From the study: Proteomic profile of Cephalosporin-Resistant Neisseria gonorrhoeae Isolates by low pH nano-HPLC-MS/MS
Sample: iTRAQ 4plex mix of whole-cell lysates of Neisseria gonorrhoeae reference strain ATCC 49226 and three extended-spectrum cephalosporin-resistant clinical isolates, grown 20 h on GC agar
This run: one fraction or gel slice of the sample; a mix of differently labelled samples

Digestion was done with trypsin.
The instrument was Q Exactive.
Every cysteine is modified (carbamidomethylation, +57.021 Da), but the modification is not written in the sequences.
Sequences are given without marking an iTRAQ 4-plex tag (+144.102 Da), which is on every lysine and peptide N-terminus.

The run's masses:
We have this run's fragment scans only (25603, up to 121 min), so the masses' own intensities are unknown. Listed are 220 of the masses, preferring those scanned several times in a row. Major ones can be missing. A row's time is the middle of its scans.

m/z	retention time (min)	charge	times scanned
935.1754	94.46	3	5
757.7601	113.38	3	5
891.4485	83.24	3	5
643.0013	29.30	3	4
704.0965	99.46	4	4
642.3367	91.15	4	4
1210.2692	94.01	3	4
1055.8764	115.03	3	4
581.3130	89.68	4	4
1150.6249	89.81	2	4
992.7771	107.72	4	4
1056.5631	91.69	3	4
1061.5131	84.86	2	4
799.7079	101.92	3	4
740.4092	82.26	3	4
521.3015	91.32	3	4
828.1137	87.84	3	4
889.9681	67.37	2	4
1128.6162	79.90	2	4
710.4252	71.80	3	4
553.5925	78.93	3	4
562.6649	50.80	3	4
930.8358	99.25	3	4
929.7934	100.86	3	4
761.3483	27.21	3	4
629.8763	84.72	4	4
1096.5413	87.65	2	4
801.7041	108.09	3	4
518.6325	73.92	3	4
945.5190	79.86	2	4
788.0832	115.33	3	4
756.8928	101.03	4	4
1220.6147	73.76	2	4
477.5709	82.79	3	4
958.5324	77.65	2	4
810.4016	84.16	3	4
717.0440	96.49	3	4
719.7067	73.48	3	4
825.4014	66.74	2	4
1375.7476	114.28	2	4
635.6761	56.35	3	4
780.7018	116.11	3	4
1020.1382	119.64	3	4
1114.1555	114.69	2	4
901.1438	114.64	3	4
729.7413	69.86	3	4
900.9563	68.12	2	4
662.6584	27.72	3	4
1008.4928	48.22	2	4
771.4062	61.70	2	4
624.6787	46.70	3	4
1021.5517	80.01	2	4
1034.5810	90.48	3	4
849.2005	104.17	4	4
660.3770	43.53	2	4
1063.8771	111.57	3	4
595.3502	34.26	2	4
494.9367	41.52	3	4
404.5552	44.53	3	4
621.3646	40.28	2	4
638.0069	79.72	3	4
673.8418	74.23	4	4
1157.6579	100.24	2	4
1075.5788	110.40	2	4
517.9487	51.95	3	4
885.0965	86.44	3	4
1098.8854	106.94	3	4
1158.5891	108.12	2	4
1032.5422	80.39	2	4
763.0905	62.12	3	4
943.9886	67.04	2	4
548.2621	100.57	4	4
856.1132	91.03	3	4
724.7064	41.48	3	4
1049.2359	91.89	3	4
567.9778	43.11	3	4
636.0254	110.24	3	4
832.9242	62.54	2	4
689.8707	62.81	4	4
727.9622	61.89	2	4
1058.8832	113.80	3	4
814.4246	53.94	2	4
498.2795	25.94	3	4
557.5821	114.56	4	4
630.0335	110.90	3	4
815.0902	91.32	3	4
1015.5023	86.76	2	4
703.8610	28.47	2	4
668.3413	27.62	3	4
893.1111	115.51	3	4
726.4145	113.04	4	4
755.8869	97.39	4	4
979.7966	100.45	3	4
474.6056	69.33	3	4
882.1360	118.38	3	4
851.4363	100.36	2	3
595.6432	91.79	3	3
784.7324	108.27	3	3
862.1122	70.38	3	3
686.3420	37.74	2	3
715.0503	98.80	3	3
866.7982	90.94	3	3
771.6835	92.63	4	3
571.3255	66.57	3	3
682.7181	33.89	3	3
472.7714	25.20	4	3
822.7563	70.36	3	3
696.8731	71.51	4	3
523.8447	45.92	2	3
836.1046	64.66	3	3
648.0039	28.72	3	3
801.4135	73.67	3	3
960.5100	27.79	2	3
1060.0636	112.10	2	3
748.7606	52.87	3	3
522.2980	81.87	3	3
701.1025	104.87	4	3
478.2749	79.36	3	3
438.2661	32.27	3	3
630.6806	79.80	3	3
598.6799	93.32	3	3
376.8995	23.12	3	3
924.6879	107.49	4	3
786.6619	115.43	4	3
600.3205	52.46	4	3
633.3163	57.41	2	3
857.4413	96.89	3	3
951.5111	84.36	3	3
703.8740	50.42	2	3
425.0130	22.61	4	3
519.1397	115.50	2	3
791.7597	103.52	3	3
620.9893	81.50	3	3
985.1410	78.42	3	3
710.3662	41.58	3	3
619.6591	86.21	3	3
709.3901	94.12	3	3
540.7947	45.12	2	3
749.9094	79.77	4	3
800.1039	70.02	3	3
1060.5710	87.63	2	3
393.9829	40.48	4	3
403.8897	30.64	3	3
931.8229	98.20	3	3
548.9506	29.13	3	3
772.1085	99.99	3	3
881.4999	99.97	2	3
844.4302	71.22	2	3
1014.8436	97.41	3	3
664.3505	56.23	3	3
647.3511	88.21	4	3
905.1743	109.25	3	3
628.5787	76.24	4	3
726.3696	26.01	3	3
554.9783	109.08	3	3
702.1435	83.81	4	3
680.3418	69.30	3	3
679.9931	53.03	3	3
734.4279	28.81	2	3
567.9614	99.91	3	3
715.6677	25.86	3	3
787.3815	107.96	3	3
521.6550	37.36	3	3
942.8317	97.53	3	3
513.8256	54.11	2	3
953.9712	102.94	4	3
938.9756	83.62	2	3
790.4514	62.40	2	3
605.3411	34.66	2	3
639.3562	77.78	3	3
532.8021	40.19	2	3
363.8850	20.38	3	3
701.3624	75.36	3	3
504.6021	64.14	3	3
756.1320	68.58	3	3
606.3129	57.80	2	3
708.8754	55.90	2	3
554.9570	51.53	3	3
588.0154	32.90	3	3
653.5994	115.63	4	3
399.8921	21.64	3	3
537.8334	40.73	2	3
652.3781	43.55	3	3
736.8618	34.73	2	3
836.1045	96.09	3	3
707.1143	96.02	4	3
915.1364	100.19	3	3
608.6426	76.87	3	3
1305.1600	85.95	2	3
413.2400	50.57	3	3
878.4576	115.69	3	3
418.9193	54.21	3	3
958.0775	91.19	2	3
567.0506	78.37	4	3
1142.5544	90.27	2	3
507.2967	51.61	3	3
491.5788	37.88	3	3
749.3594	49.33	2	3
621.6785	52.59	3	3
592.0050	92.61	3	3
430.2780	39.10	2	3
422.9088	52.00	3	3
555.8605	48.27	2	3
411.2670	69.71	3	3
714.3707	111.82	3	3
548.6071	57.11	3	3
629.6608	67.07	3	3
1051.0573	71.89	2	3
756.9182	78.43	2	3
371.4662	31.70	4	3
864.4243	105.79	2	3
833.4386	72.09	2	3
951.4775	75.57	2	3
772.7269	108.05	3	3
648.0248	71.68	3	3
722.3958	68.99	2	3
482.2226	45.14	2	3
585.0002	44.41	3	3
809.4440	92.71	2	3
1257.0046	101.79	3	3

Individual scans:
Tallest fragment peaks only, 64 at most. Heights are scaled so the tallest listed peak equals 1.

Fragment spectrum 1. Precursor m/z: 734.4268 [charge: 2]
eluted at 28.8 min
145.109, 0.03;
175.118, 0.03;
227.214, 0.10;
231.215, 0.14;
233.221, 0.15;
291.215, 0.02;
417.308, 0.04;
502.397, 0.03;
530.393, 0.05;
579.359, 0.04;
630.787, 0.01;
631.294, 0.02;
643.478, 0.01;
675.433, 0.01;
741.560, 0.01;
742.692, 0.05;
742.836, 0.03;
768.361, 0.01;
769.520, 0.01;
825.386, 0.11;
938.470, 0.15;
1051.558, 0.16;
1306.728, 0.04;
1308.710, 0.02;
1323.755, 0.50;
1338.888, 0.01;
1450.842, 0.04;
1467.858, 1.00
Call: KIIGSYQNTR
Confidence: very strong, 99%
Next best: none close
Peak annotations: {"145.11": "tag ion", "175.12": "y1", "417.31": "b1", "502.40": "a2", "530.39": "b2", "643.48": "b3", "768.36": "y6", "769.52": "b5-H2O", "825.39": "y7", "938.47": "y8", "1051.56": "y9", "1467.86": "parent"}

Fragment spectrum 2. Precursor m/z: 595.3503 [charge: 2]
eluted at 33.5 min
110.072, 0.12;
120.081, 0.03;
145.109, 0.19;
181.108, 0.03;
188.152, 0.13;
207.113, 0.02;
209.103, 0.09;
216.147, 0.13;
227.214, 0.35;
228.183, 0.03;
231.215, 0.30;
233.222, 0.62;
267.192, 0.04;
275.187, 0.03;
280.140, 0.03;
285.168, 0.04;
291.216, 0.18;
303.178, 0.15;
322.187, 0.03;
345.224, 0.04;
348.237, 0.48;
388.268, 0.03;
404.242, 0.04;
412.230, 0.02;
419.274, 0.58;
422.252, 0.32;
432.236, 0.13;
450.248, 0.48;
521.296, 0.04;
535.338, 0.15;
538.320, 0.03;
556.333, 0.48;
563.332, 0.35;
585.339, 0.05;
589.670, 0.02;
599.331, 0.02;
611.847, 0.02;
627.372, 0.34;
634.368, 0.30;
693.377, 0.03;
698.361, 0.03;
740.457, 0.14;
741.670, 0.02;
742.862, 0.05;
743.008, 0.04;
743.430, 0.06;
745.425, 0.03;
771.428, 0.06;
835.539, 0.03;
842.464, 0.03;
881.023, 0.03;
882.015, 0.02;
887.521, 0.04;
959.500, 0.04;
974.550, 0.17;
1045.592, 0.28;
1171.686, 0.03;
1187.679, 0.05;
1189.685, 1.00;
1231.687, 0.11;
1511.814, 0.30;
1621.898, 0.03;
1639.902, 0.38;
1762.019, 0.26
Call: ASFLAHAGK
Confidence: very strong, 99%
Next best: none close
Peak annotations: {"110.07": "immonium H", "120.08": "immonium F", "145.11": "tag ion", "181.11": "internal AH-CO", "188.15": "a1", "209.10": "internal AH", "216.15": "b1", "275.19": "a2", "280.14": "internal AHA", "285.17": "b2-H2O", "291.22": "y1", "303.18": "b2", "322.19": "internal LAH", "348.24": "y2", "419.27": "y3", "422.25": "a3", "432.24": "b3-H2O", "450.25": "b3", "535.34": "a4", "538.32": "y4-H2O", "556.33": "y4", "563.33": "b4", "627.37": "y5", "634.37": "b5", "740.46": "y6", "743.43": "a6", "771.43": "b6", "842.46": "b7", "887.52": "y7", "974.55": "y8"}

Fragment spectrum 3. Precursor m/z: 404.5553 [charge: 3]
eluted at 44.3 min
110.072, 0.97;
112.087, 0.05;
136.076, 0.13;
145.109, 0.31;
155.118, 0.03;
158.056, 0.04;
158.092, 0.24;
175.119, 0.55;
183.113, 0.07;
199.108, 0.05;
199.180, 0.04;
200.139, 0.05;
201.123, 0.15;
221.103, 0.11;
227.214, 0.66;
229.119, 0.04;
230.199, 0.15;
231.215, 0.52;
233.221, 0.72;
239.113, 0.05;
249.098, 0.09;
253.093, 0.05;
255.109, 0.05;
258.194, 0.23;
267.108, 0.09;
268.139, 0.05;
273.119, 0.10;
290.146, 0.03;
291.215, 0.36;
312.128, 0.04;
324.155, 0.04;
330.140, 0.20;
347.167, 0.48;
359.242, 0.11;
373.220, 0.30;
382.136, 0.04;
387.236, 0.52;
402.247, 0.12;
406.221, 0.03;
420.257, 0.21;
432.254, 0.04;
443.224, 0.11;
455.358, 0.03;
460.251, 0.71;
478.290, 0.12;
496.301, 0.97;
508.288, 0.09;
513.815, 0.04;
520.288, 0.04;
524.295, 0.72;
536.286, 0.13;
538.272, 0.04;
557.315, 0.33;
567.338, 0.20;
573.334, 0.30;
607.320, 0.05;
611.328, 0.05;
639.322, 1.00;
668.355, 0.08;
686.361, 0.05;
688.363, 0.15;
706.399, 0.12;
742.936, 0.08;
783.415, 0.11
Call: IEHDLLGDR
Confidence: very strong, 99%
Next best: none close
Peak annotations: {"110.07": "immonium H", "112.09": "immonium R-NH3", "145.11": "tag ion", "158.09": "y1-NH3", "175.12": "y1", "201.12": "internal DL-CO", "229.12": "internal DL", "230.20": "a1", "239.11": "internal EH-CO", "249.10": "internal EH-H2O", "253.09": "internal HD", "258.19": "b1", "267.11": "internal EH", "273.12": "y2-NH3", "290.15": "y2", "330.14": "y3-NH3", "347.17": "y3", "359.24": "a2", "382.14": "internal EHD", "387.24": "b2", "443.22": "y4-NH3", "460.25": "y4", "496.30": "a3", "524.30": "b3", "573.33": "y5", "611.33": "a4", "639.32": "b4", "688.36": "y6"}

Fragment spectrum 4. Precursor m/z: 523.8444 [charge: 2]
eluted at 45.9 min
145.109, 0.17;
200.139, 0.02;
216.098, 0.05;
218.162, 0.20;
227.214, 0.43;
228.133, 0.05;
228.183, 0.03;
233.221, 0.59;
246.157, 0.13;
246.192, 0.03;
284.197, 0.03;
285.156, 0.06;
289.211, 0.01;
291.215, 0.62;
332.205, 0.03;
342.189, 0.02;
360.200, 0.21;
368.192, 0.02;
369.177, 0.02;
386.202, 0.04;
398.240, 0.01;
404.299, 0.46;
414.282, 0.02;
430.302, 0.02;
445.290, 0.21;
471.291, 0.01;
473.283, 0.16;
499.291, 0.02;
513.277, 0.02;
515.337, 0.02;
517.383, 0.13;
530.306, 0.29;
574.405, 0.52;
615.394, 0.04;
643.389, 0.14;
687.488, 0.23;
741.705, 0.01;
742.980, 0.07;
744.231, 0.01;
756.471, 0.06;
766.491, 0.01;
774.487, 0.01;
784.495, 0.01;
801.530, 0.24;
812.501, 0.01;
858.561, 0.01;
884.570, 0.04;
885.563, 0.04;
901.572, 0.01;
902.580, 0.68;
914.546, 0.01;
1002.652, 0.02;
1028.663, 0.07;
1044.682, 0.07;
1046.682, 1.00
Call: TNLGLLK
Confidence: very strong, 99%
Next best: none close
Peak annotations: {"145.11": "tag ion", "200.14": "internal NL-CO", "218.16": "a1", "228.13": "internal NL", "246.16": "b1", "284.20": "internal LGL", "285.16": "internal NLG", "291.22": "y1", "332.21": "a2", "342.19": "b2-H2O", "360.20": "b2", "398.24": "internal NLGL", "404.30": "y2", "445.29": "a3", "473.28": "b3", "513.28": "b4-NH3", "517.38": "y3", "530.31": "b4", "574.41": "y4", "615.39": "a5", "643.39": "b5", "687.49": "y5", "756.47": "b6", "801.53": "y6", "1046.68": "parent"}

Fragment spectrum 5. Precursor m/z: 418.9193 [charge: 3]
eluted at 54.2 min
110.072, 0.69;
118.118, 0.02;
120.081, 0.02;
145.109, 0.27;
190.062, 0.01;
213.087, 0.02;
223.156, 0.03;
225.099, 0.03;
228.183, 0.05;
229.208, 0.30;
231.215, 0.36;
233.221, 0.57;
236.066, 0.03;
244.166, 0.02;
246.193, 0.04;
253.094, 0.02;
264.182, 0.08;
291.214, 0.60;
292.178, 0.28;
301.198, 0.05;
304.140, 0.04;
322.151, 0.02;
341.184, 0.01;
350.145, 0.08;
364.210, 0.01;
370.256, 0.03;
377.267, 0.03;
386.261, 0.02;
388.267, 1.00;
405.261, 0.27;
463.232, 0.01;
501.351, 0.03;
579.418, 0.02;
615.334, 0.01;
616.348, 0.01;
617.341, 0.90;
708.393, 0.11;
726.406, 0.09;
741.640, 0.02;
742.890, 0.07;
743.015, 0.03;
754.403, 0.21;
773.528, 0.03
Call: FLPDHLPK
Confidence: very strong, 99%
Next best: none close
Peak annotations: {"110.07": "immonium H", "120.08": "immonium F", "145.11": "tag ion", "213.09": "internal PD", "225.10": "internal DH-CO", "253.09": "internal DH", "264.18": "a1", "291.21": "y1", "292.18": "b1", "350.15": "internal PDH", "370.26": "y2-H2O", "377.27": "a2", "388.27": "y2", "405.26": "b2", "463.23": "internal LPDH", "501.35": "y3", "617.34": "b4", "726.41": "a5", "754.40": "b5"}

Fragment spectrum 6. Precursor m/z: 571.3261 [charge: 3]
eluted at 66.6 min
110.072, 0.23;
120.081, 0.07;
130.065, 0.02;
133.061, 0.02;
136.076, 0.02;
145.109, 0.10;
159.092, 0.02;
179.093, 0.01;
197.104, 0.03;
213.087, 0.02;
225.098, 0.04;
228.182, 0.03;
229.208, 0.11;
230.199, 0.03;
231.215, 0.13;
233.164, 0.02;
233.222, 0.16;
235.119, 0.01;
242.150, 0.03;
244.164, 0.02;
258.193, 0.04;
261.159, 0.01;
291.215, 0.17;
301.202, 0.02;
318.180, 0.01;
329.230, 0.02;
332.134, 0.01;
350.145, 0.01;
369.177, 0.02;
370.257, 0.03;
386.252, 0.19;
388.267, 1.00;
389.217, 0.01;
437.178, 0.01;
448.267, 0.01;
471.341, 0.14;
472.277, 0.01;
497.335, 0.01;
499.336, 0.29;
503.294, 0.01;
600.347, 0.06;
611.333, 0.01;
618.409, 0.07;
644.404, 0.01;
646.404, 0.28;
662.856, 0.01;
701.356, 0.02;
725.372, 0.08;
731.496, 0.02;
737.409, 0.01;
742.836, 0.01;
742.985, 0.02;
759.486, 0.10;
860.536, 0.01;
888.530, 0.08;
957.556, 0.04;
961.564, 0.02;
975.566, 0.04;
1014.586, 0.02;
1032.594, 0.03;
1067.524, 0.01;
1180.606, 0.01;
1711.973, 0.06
Call: LAGLFLESHPDPK
Confidence: very strong, 99%
Next best: none close
Peak annotations: {"110.07": "immonium H", "120.08": "immonium F", "145.11": "tag ion", "197.10": "internal SH-CO", "213.09": "internal PD", "225.10": "internal SH", "230.20": "a1", "233.16": "internal LF-CO", "235.12": "internal HP", "242.15": "internal AGL", "258.19": "b1", "261.16": "internal LF", "291.22": "y1", "318.18": "internal GLF", "329.23": "b2", "350.15": "internal HPD", "370.26": "y2-H2O", "386.25": "b3", "388.27": "y2", "389.22": "internal AGLF", "437.18": "internal SHPD", "471.34": "a4", "499.34": "b4", "503.29": "y3", "600.35": "y4", "618.41": "a5", "646.40": "b5", "662.86": "b11++", "731.50": "a6", "737.41": "y5", "759.49": "b6", "860.54": "a7", "888.53": "b7", "957.56": "b8-H2O", "975.57": "b8"}

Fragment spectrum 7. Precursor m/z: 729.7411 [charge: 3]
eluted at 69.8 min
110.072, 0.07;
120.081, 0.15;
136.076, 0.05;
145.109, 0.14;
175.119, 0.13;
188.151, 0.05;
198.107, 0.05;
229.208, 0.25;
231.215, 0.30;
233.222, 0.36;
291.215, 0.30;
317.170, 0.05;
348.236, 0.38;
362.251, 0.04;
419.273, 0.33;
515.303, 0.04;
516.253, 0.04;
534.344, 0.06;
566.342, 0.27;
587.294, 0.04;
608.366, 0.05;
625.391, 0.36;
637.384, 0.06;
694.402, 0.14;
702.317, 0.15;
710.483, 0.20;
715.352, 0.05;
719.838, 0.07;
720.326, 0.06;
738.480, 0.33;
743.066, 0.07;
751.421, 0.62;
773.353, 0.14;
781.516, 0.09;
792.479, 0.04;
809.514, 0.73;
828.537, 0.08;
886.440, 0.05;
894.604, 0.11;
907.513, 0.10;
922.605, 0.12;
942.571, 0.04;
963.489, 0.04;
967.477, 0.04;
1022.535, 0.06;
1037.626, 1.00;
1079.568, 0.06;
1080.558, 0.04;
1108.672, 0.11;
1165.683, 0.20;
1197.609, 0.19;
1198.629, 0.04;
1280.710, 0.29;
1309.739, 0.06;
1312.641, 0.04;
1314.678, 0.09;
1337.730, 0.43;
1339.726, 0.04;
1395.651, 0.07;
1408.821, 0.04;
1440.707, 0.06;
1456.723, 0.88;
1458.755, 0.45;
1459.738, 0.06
Call: RPINIAIDAGN(deam)GVGGAFAGK
Confidence: very strong, 99%
Next best: none close
Peak annotations: {"120.08": "immonium F", "145.11": "tag ion", "291.22": "y1", "348.24": "y2", "419.27": "y3", "566.34": "y4", "608.37": "b4-NH3", "625.39": "b4", "637.38": "y5", "694.40": "y6", "710.48": "a5", "738.48": "b5", "751.42": "y7", "781.52": "a6", "792.48": "b6-NH3", "809.51": "b6", "894.60": "a7", "907.51": "y9", "922.61": "b7", "1022.54": "y10", "1037.63": "b8", "1079.57": "y11", "1165.68": "b10", "1280.71": "b11", "1309.74": "a12", "1337.73": "b12"}

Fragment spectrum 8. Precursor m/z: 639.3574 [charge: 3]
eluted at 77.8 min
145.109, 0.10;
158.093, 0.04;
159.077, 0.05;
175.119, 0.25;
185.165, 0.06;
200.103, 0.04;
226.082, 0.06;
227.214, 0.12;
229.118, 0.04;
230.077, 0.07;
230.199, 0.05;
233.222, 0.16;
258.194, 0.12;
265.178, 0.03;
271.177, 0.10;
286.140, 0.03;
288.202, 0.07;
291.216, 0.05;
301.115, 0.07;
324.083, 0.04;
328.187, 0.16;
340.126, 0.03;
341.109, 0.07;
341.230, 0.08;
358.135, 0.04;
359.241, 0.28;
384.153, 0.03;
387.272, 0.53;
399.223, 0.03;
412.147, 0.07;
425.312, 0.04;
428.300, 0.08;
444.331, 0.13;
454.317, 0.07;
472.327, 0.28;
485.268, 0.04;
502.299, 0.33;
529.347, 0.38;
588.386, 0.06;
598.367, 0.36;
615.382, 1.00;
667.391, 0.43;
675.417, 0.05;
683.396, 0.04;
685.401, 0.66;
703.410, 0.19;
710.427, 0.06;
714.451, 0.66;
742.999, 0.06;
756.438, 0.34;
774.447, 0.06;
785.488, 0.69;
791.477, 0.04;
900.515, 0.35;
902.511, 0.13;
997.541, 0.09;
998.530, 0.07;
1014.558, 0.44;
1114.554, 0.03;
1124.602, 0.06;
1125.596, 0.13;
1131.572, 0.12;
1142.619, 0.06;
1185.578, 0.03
Call: ITIGSSAQNDAVLDVIR
Confidence: very strong, 99%
Next best: none close
Peak annotations: {"145.11": "tag ion", "158.09": "y1-NH3", "159.08": "internal SA", "175.12": "y1", "200.10": "internal AQ", "229.12": "internal LD", "230.08": "internal ND", "230.20": "a1", "258.19": "b1", "271.18": "y2-NH3", "286.14": "internal DAV", "288.20": "y2", "301.12": "internal NDA", "328.19": "internal VLD", "341.23": "b2-H2O", "358.14": "internal QND", "359.24": "b2", "387.27": "y3", "399.22": "internal DAVL", "444.33": "a3", "454.32": "b3-H2O", "472.33": "b3", "485.27": "y4-NH3", "502.30": "y4", "529.35": "b4", "598.37": "b5-H2O", "615.38": "y5", "675.42": "a6", "685.40": "b6-H2O", "703.41": "b6", "714.45": "y6", "756.44": "b7-H2O", "774.45": "b7", "785.49": "y7", "900.52": "y8", "902.51": "b8", "998.53": "b9-H2O", "1014.56": "y9", "1114.55": "b10-NH3", "1124.60": "y10-H2O", "1125.60": "y10-NH3", "1131.57": "b10", "1142.62": "y10", "1185.58": "b11-NH3"}

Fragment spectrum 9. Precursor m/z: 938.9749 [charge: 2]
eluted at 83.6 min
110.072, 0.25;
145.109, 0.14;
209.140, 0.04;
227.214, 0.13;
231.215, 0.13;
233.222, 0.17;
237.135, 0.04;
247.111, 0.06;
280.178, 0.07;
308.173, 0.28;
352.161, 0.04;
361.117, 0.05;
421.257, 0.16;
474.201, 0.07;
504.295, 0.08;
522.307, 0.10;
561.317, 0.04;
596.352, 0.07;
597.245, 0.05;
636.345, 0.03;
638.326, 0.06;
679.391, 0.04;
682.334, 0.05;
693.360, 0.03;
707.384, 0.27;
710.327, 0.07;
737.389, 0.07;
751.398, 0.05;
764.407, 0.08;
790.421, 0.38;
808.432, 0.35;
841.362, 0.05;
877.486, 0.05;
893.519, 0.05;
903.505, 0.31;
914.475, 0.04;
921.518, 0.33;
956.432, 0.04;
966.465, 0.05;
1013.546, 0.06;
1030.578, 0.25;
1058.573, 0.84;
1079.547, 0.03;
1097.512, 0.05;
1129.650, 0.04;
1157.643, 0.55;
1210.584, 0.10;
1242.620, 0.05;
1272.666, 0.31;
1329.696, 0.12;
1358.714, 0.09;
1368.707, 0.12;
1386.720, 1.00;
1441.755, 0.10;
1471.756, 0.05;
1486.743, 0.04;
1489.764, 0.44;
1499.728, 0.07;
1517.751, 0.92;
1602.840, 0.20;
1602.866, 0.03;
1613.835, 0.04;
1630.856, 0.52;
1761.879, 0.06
Call: YITGQTLHVN(deam)GGMLMP
Confidence: very strong, 98%
Next best: none close
Peak annotations: {"110.07": "immonium H", "145.11": "tag ion", "209.14": "internal HV-CO", "237.14": "internal HV", "247.11": "y2", "280.18": "a1", "308.17": "b1", "352.16": "internal HVN(deam)", "361.12": "internal N(deam)GGM", "421.26": "b2", "504.30": "b3-H2O", "522.31": "b3", "561.32": "b4-H2O", "679.39": "a5", "707.38": "b5", "790.42": "b6-H2O", "808.43": "b6", "893.52": "a7", "903.51": "b7-H2O", "921.52": "b7", "956.43": "y9", "1030.58": "a8", "1058.57": "b8", "1129.65": "a9", "1157.64": "b9", "1272.67": "b10", "1329.70": "b11", "1358.71": "a12", "1368.71": "b12-H2O", "1386.72": "b12", "1489.76": "a13", "1517.75": "b13", "1761.88": "b15"}

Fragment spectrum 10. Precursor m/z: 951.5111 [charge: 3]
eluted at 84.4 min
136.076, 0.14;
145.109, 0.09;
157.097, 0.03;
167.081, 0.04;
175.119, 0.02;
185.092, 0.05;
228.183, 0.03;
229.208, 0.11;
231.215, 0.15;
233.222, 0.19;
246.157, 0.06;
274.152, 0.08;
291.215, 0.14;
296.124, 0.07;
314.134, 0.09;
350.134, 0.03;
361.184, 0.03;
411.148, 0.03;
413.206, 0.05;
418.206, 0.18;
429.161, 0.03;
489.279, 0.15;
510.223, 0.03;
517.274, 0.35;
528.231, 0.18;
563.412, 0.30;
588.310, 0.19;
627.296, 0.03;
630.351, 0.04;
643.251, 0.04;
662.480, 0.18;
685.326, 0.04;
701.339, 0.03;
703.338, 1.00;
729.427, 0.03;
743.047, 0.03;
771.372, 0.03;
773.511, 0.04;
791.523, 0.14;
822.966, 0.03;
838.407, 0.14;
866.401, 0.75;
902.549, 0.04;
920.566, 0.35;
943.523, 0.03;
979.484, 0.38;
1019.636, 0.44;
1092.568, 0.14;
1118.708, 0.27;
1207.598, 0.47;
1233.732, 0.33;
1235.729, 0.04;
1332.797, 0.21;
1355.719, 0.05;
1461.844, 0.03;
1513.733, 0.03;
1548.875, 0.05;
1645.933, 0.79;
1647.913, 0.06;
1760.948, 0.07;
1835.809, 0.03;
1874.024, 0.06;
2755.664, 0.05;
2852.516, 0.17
Call: ESGVADYILDPSEVDVVEEVKK
Confidence: very strong, 99%
Next best: none close
Peak annotations: {"136.08": "immonium Y", "145.11": "tag ion", "157.10": "internal GV", "167.08": "internal PS-H2O", "185.09": "internal PS", "246.16": "a1", "274.15": "b1", "291.22": "y1", "296.12": "internal PSE-H2O", "314.13": "internal PSE", "350.13": "internal ADY", "361.18": "b2", "413.21": "internal LDPS", "418.21": "b3", "429.16": "internal DPSE", "489.28": "a4", "517.27": "b4", "528.23": "internal PSEVD", "563.41": "y2", "588.31": "b5", "627.30": "internal PSEVDV", "662.48": "y3", "685.33": "b6-H2O", "703.34": "b6", "773.51": "y4-H2O", "791.52": "y4", "838.41": "a7", "866.40": "b7", "902.55": "y5-H2O", "920.57": "y5", "979.48": "b8", "1019.64": "y6", "1092.57": "b9", "1118.71": "y7", "1207.60": "b10", "1233.73": "y8", "1332.80": "y9", "1461.84": "y10", "1548.88": "y11", "1645.93": "y12", "1760.95": "y13", "1874.02": "y14", "2852.52": "parent"}

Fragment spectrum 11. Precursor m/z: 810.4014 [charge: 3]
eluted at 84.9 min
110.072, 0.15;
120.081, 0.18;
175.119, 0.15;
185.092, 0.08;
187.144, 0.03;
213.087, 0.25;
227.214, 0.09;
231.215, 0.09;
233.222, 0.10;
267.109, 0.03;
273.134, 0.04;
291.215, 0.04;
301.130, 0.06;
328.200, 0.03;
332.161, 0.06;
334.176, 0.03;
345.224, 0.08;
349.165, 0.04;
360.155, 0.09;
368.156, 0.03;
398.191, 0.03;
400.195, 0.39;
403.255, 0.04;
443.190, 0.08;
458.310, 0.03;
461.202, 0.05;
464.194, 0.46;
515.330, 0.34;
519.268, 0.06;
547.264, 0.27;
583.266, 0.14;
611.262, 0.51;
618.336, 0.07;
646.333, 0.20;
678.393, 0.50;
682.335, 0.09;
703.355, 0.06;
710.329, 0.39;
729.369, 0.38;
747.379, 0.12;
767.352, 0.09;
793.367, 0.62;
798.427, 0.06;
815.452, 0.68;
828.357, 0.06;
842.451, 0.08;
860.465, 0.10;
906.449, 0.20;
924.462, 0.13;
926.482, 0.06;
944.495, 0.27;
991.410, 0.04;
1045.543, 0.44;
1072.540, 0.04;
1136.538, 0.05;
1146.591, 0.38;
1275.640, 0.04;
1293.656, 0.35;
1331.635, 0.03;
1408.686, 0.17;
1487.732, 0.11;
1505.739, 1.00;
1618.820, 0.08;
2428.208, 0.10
Call: GM(ox)DFVTLPDFTTEHYGIAVR
Confidence: very strong, 99%
Next best: none close
Peak annotations: {"110.07": "immonium H", "120.08": "immonium F", "175.12": "y1", "185.09": "internal PD-CO", "213.09": "internal PD", "267.11": "internal EH", "273.13": "internal HY-CO", "301.13": "internal HY", "328.20": "y3-NH3", "334.18": "internal YGI", "345.22": "y3", "349.17": "b2", "360.16": "internal PDF", "368.16": "internal TEH", "400.20": "b3-CH4SO", "458.31": "y4", "461.20": "internal PDFT", "464.19": "b3", "515.33": "y5", "547.26": "b4-CH4SO", "583.27": "a4", "611.26": "b4", "646.33": "b5-CH4SO", "678.39": "y6", "682.34": "a5", "710.33": "b5", "747.38": "b6-CH4SO", "793.37": "b6-H2O", "798.43": "y7-NH3", "815.45": "y7", "860.47": "b7-CH4SO", "906.45": "b7-H2O", "924.46": "b7", "926.48": "y8-H2O", "944.50": "y8", "1045.54": "y9", "1072.54": "b9-CH4SO", "1136.54": "b9", "1146.59": "y10", "1275.64": "y11-H2O", "1293.66": "y11", "1408.69": "y12", "1487.73": "y13-H2O", "1505.74": "y13", "1618.82": "y14"}

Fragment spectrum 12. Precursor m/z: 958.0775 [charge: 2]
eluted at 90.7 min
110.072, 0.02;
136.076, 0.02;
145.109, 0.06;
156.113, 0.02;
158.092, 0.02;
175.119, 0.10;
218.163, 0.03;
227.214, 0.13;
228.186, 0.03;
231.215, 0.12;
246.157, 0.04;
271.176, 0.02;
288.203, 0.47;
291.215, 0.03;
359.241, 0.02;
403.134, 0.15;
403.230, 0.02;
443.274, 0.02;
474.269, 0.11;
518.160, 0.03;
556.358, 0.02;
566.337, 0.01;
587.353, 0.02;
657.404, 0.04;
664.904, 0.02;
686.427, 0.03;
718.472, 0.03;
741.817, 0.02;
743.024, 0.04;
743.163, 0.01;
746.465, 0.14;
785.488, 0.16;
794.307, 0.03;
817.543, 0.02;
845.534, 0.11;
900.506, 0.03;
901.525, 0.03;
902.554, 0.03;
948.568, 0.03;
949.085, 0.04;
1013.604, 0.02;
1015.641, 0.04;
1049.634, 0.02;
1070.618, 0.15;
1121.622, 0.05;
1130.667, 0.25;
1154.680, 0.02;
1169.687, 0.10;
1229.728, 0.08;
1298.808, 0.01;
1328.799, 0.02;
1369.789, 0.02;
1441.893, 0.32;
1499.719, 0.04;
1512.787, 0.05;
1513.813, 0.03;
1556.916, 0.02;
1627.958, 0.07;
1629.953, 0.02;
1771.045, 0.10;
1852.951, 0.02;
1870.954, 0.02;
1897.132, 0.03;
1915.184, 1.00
Call: TIDKVGIDVVLADLR
Confidence: very strong, 99%
Next best: none close
Peak annotations: {"145.11": "tag ion", "158.09": "y1-NH3", "175.12": "y1", "218.16": "a1", "246.16": "b1", "271.18": "y2-NH3", "288.20": "y2", "359.24": "b2", "403.23": "y3", "474.27": "b3", "587.35": "y5", "664.90": "b10++", "686.43": "y6", "718.47": "a4", "746.47": "b4", "785.49": "y7", "817.54": "a5", "845.53": "b5", "900.51": "y8", "902.55": "b6", "1013.60": "y9", "1015.64": "b7", "1070.62": "y10", "1130.67": "b8", "1169.69": "y11", "1229.73": "b9", "1328.80": "b10", "1441.89": "b11", "1556.92": "y13", "1627.96": "b13"}

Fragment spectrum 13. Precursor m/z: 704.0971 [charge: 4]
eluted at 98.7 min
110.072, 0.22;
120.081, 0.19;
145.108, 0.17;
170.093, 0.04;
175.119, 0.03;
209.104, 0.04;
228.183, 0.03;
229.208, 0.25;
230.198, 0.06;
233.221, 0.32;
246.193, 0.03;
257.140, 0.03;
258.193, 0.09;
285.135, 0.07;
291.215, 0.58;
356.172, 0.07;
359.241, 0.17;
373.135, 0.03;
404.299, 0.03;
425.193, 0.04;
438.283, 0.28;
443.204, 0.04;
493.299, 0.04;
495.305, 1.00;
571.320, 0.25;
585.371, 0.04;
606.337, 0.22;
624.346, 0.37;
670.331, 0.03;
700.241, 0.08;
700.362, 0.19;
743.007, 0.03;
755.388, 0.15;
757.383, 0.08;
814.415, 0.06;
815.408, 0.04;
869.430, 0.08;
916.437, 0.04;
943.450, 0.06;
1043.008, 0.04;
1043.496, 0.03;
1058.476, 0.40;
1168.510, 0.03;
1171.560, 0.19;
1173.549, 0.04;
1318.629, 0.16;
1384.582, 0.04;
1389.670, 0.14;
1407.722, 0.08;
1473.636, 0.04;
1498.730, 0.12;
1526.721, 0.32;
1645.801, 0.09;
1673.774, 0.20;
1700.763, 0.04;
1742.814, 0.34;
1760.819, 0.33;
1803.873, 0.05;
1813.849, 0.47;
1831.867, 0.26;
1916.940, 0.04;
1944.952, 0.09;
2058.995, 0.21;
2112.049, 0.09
Call: ITPDEGGEDLFAHFSAINMEGFK
Confidence: very strong, 99%
Next best: none close
Peak annotations: {"110.07": "immonium H", "120.08": "immonium F", "145.11": "tag ion", "209.10": "internal AH", "230.20": "a1", "257.14": "internal HF-CO", "258.19": "b1", "285.14": "internal HF", "291.22": "y1", "356.17": "internal FAH", "359.24": "b2", "373.14": "internal EGGE", "438.28": "y2", "443.20": "internal AHFS", "495.31": "y3", "571.32": "b4", "606.34": "y4-H2O", "624.35": "y4", "700.36": "b5", "755.39": "y5", "757.38": "b6", "869.43": "y6", "916.44": "b16++", "943.45": "b8", "1058.48": "b9", "1171.56": "b10", "1318.63": "b11", "1389.67": "b12", "1498.73": "a13", "1526.72": "b13", "1742.81": "b15-H2O", "1760.82": "b15", "1803.87": "a16", "1813.85": "b16-H2O", "1831.87": "b16", "1916.94": "a17", "1944.95": "b17", "2059.00": "b18"}

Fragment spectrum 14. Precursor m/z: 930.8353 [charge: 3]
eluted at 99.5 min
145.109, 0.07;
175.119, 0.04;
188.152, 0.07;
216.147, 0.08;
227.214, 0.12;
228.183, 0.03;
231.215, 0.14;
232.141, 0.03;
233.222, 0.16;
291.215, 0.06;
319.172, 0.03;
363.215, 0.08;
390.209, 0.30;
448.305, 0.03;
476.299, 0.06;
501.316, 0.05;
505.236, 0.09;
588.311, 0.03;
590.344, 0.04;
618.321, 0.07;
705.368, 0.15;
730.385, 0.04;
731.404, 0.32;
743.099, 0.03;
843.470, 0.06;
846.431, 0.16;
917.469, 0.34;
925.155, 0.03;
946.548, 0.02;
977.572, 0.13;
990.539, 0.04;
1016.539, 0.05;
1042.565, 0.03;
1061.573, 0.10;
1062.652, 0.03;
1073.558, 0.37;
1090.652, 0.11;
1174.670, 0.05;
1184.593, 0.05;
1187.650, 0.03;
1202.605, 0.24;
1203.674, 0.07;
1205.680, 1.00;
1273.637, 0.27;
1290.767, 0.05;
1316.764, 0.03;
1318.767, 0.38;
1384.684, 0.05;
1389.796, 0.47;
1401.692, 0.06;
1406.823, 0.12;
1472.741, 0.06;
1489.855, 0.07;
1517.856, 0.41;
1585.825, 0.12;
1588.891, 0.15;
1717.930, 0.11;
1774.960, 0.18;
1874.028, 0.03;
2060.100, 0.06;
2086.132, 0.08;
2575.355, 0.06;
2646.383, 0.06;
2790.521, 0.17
Call: AFLNDKLDLAQAEGVADLIDASGR
Confidence: very strong, 99%
Next best: none close
Peak annotations: {"145.11": "tag ion", "175.12": "y1", "188.15": "a1", "216.15": "b1", "232.14": "y2", "319.17": "y3", "363.22": "b2", "390.21": "y4", "448.31": "a3", "476.30": "b3", "501.32": "internal DKL", "505.24": "y5", "590.34": "b4", "618.32": "y6", "705.37": "b5", "731.40": "y7", "846.43": "y8", "917.47": "y9", "925.16": "parent-NH3+++", "977.57": "b6", "1016.54": "y10", "1062.65": "a7", "1073.56": "y11", "1090.65": "b7", "1184.59": "y12-H2O", "1202.61": "y12", "1205.68": "b8", "1273.64": "y13", "1290.77": "a9", "1318.77": "b9", "1384.68": "y14-NH3", "1389.80": "b10", "1401.69": "y14", "1472.74": "y15", "1489.86": "a11", "1517.86": "b11", "1585.83": "y16", "1588.89": "b12", "1717.93": "b13", "1774.96": "b14", "1874.03": "b15", "2060.10": "b17", "2086.13": "y19", "2575.36": "y23"}

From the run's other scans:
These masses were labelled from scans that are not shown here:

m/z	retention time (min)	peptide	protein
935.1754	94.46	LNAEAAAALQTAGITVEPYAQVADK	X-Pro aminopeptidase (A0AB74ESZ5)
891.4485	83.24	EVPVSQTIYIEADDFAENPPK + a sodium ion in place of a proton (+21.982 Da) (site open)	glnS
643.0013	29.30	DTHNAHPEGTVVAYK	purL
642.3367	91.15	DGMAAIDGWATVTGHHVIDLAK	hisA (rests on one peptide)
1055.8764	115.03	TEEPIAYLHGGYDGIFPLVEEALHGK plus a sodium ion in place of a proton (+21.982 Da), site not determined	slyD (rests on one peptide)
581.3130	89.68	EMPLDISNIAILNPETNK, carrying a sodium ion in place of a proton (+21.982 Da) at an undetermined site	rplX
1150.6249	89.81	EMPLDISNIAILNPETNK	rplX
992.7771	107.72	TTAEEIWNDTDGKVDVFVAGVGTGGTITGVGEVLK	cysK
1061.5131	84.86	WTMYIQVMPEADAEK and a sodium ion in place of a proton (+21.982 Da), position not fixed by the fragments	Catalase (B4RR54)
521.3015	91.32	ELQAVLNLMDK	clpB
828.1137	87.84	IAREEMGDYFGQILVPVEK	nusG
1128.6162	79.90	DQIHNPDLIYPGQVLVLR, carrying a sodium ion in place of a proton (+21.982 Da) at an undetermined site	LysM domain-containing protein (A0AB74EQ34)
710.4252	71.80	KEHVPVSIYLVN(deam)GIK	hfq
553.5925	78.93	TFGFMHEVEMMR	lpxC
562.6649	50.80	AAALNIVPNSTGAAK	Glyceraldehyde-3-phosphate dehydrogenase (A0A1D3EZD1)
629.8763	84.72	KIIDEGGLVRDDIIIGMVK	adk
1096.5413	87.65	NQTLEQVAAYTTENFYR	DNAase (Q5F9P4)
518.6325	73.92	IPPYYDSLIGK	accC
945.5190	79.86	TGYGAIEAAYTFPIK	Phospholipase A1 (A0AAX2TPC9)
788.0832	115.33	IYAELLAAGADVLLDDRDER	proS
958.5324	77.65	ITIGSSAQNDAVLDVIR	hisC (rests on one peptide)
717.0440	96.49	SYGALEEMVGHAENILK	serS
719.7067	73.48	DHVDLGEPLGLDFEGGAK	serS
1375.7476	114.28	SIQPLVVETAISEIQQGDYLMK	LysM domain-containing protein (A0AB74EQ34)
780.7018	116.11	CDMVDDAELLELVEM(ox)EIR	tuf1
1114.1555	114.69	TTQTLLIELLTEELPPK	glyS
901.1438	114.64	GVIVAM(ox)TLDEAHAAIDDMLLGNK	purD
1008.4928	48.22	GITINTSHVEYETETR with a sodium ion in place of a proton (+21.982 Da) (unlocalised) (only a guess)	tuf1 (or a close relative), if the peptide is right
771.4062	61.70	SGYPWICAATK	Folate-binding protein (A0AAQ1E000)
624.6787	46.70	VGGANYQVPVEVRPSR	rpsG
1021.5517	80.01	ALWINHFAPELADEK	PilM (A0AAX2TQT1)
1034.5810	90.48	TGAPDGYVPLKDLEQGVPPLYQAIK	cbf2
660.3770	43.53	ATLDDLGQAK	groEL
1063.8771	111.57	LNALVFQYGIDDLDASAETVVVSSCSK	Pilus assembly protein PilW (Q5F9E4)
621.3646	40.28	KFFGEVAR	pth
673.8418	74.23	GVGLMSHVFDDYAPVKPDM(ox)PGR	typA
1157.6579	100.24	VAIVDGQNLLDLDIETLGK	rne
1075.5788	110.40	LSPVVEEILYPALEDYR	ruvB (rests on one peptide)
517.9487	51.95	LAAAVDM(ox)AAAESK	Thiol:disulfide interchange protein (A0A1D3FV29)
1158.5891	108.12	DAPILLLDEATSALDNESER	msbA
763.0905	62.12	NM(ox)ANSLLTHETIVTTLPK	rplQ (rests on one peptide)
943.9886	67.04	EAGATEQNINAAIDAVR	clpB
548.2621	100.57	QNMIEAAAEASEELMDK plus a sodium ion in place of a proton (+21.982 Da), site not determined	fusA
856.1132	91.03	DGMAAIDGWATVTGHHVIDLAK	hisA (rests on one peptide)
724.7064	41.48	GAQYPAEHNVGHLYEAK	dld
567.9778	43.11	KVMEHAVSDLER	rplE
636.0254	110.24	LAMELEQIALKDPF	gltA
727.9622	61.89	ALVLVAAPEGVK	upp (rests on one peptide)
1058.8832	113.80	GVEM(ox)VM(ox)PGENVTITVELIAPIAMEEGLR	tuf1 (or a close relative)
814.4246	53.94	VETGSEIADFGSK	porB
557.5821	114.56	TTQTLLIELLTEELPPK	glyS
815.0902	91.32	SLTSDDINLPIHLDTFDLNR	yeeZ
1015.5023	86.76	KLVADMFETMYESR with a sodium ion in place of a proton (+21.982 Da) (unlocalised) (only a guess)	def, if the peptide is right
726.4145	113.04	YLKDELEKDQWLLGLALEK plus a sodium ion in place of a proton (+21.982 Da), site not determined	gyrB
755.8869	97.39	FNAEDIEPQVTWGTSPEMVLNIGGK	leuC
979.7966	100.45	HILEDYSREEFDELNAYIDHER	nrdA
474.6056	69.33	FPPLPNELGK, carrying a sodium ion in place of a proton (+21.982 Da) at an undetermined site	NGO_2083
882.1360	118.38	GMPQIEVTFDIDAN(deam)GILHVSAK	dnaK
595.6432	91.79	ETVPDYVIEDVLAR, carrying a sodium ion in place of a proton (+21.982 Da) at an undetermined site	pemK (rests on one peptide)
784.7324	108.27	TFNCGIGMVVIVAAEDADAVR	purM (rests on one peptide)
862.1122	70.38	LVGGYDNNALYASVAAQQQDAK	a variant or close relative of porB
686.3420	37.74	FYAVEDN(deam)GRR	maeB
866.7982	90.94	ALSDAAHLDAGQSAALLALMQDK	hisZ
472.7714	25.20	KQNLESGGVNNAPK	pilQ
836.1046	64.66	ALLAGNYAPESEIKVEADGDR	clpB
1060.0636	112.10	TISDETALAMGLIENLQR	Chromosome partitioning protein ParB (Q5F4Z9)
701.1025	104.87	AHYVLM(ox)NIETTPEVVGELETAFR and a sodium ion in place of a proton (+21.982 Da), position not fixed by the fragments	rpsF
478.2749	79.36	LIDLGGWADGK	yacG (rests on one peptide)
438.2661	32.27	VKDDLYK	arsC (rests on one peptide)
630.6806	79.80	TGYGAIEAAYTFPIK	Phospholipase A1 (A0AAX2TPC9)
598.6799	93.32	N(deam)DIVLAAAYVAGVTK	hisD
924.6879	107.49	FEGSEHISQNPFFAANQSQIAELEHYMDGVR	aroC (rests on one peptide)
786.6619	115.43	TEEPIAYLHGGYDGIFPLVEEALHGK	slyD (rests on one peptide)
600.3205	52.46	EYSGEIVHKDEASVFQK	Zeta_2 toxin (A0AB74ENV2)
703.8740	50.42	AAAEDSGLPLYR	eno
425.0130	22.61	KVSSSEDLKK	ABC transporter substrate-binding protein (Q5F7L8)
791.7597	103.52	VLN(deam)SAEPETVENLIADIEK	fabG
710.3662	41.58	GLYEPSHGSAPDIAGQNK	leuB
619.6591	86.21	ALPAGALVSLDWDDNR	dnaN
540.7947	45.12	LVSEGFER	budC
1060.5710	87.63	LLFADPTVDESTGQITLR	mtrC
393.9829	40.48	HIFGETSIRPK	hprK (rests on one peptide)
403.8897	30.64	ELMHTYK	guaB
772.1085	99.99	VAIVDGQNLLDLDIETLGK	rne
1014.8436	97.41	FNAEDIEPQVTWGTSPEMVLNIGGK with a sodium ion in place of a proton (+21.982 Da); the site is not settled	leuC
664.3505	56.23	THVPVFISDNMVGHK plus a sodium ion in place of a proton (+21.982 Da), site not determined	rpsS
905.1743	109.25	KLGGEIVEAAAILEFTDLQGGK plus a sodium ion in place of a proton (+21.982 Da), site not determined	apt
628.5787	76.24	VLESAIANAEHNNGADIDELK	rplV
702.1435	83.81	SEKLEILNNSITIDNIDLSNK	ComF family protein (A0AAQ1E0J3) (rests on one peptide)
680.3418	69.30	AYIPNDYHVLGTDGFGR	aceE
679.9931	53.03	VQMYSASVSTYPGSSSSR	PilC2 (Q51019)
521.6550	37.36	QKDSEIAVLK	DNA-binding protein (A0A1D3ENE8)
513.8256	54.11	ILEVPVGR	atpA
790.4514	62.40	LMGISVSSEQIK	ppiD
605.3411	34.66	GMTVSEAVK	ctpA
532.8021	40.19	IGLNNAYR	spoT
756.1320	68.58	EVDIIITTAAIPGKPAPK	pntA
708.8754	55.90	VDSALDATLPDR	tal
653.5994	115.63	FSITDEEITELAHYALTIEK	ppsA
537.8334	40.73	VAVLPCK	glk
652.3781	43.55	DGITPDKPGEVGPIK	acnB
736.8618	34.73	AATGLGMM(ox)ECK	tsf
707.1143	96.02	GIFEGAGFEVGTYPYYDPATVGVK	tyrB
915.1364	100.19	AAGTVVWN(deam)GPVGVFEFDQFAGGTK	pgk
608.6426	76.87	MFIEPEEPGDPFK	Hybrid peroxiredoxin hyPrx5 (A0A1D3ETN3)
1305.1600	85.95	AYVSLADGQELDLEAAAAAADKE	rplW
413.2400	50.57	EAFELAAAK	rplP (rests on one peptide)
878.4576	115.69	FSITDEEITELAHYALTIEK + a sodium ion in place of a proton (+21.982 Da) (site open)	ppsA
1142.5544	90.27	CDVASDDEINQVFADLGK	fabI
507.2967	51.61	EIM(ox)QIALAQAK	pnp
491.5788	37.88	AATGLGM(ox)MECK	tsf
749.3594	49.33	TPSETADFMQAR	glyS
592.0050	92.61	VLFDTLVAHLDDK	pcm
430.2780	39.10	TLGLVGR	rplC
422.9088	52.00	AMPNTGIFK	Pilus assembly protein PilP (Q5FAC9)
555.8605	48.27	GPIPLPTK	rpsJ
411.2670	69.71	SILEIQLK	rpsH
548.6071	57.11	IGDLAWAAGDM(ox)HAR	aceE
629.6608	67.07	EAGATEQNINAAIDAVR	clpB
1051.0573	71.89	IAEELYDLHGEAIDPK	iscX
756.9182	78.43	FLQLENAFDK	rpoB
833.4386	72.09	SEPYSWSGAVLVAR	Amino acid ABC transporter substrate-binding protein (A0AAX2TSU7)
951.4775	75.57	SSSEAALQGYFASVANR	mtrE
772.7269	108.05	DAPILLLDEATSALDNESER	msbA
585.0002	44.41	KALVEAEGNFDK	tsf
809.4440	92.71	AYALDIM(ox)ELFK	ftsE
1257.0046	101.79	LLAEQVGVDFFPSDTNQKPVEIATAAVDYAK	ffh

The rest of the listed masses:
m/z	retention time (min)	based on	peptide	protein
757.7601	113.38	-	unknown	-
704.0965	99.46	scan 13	ITPDEGGEDLFAHFSAINMEGFK	cspE
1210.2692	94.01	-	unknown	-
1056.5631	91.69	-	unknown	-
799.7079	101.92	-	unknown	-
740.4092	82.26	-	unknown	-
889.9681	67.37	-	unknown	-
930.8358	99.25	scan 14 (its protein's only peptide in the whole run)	AFLNDKLDLAQAEGVADLIDASGR	mnmE (rests on one peptide)
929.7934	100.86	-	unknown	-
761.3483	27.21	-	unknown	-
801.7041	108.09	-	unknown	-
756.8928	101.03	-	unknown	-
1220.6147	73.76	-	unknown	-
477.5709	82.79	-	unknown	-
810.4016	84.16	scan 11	GM(ox)DFVTLPDFTTEHYGIAVR	ABC transporter substrate-binding protein (Q5F7L8)
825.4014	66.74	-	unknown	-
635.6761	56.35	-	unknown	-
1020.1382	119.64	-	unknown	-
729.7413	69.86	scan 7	RPINIAIDAGN(deam)GVGGAFAGK	pgm
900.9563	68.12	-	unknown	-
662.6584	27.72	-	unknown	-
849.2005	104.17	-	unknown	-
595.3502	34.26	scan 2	ASFLAHAGK	cstA
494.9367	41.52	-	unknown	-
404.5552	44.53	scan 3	IEHDLLGDR	aspA
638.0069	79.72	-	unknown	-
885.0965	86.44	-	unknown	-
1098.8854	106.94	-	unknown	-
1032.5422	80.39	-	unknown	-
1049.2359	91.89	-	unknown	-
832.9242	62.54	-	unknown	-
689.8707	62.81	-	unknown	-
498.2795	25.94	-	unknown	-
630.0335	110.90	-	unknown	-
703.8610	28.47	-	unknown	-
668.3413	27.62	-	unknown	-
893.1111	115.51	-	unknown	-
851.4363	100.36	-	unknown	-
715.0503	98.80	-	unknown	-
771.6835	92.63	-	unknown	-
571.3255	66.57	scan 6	LAGLFLESHPDPK	kdsA
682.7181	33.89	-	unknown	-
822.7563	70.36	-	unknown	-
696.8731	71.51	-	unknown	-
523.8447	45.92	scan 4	TNLGLLK	ribE
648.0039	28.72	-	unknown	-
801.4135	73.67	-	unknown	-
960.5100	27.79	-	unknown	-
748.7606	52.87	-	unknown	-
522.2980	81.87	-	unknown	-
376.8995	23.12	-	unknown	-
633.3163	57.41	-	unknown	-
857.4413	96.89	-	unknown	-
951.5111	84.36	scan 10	ESGVADYILDPSEVDVVEEVKK	budC
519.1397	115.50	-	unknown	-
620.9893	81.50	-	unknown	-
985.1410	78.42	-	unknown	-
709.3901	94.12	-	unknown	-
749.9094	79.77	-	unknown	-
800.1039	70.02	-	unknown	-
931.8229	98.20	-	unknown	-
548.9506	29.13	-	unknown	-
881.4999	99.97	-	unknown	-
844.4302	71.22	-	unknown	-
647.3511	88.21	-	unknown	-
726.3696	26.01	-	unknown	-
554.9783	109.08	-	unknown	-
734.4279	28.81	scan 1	KIIGSYQNTR	bamD
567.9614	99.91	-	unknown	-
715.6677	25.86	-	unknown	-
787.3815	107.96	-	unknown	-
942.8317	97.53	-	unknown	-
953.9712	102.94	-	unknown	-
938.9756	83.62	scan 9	YITGQTLHVN(deam)GGMLMP	fabG
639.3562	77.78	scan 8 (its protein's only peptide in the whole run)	ITIGSSAQNDAVLDVIR	hisC (rests on one peptide)
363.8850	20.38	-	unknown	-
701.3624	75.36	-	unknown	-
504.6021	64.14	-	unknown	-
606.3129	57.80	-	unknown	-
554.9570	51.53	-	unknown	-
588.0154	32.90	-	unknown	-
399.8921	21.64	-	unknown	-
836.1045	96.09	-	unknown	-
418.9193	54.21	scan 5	FLPDHLPK	dld
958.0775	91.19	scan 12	TIDKVGIDVVLADLR	rpmB
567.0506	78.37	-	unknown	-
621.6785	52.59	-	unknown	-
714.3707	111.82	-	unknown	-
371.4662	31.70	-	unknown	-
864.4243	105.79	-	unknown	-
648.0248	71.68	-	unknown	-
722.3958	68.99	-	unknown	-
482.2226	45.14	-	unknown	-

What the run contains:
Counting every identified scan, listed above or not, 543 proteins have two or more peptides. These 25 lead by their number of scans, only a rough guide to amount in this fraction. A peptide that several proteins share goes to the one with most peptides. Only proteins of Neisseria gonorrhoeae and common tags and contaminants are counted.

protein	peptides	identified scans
Major outer membrane protein P.IB (porB, P18195)	29	370
Elongation factor Tu (tuf1, Q5F5Q8)	25	358
Porin IB (V5U6S7)	2	185
Elongation factor G (fusA, Q5F5S3)	21	169
Chaperonin GroEL (groEL, Q5F541)	35	157
Large ribosomal subunit protein uL1 (rplA, Q5F5R2)	7	137
Pyruvate dehydrogenase E1 component (aceE, A0A1D3IEW3)	16	107
30S ribosomal protein S1 (E8M63_01495, A0AAX2TSM8)	5	104
DNA-directed RNA polymerase subunit beta' (rpoC, Q5F5R6)	16	103
DNA-directed RNA polymerase subunit alpha (rpoA, Q5F5V2)	7	102
LysM domain-containing protein (ESCNG_160013, A0AB74EQ34)	9	98
Chaperone protein ClpB (clpB, A0AB74EGG2)	17	90
DNA-directed RNA polymerase subunit beta (rpoB, Q5F5R5)	22	86
Trigger factor (tig, Q5F915)	15	83
Large ribosomal subunit protein bL25 (rplY, Q5F9F4)	6	82
Large ribosomal subunit protein uL23 (rplW, B4RQY0)	4	81
Membrane fusion protein MtrC (mtrC, P43505)	11	78
Small ribosomal subunit protein bS6 (rpsF, A0AB74EEX9)	5	75
Polyribonucleotide nucleotidyltransferase (pnp, Q5F9Q7)	6	72
Type IV pilus biogenesis and competence protein PilQ (pilQ, Q5FAD2)	20	70
Small ribosomal subunit protein uS19 (rpsS, Q5F5T1)	6	70
Phosphoenolpyruvate synthase (ppsA, A0AB74ECK9)	12	66
Chaperone protein DnaK (dnaK, Q5F6W5)	16	65
Adenylosuccinate synthetase (purA, Q5F9J5)	9	65
Transketolase (tkt, A0A1D3I9P0)	10	63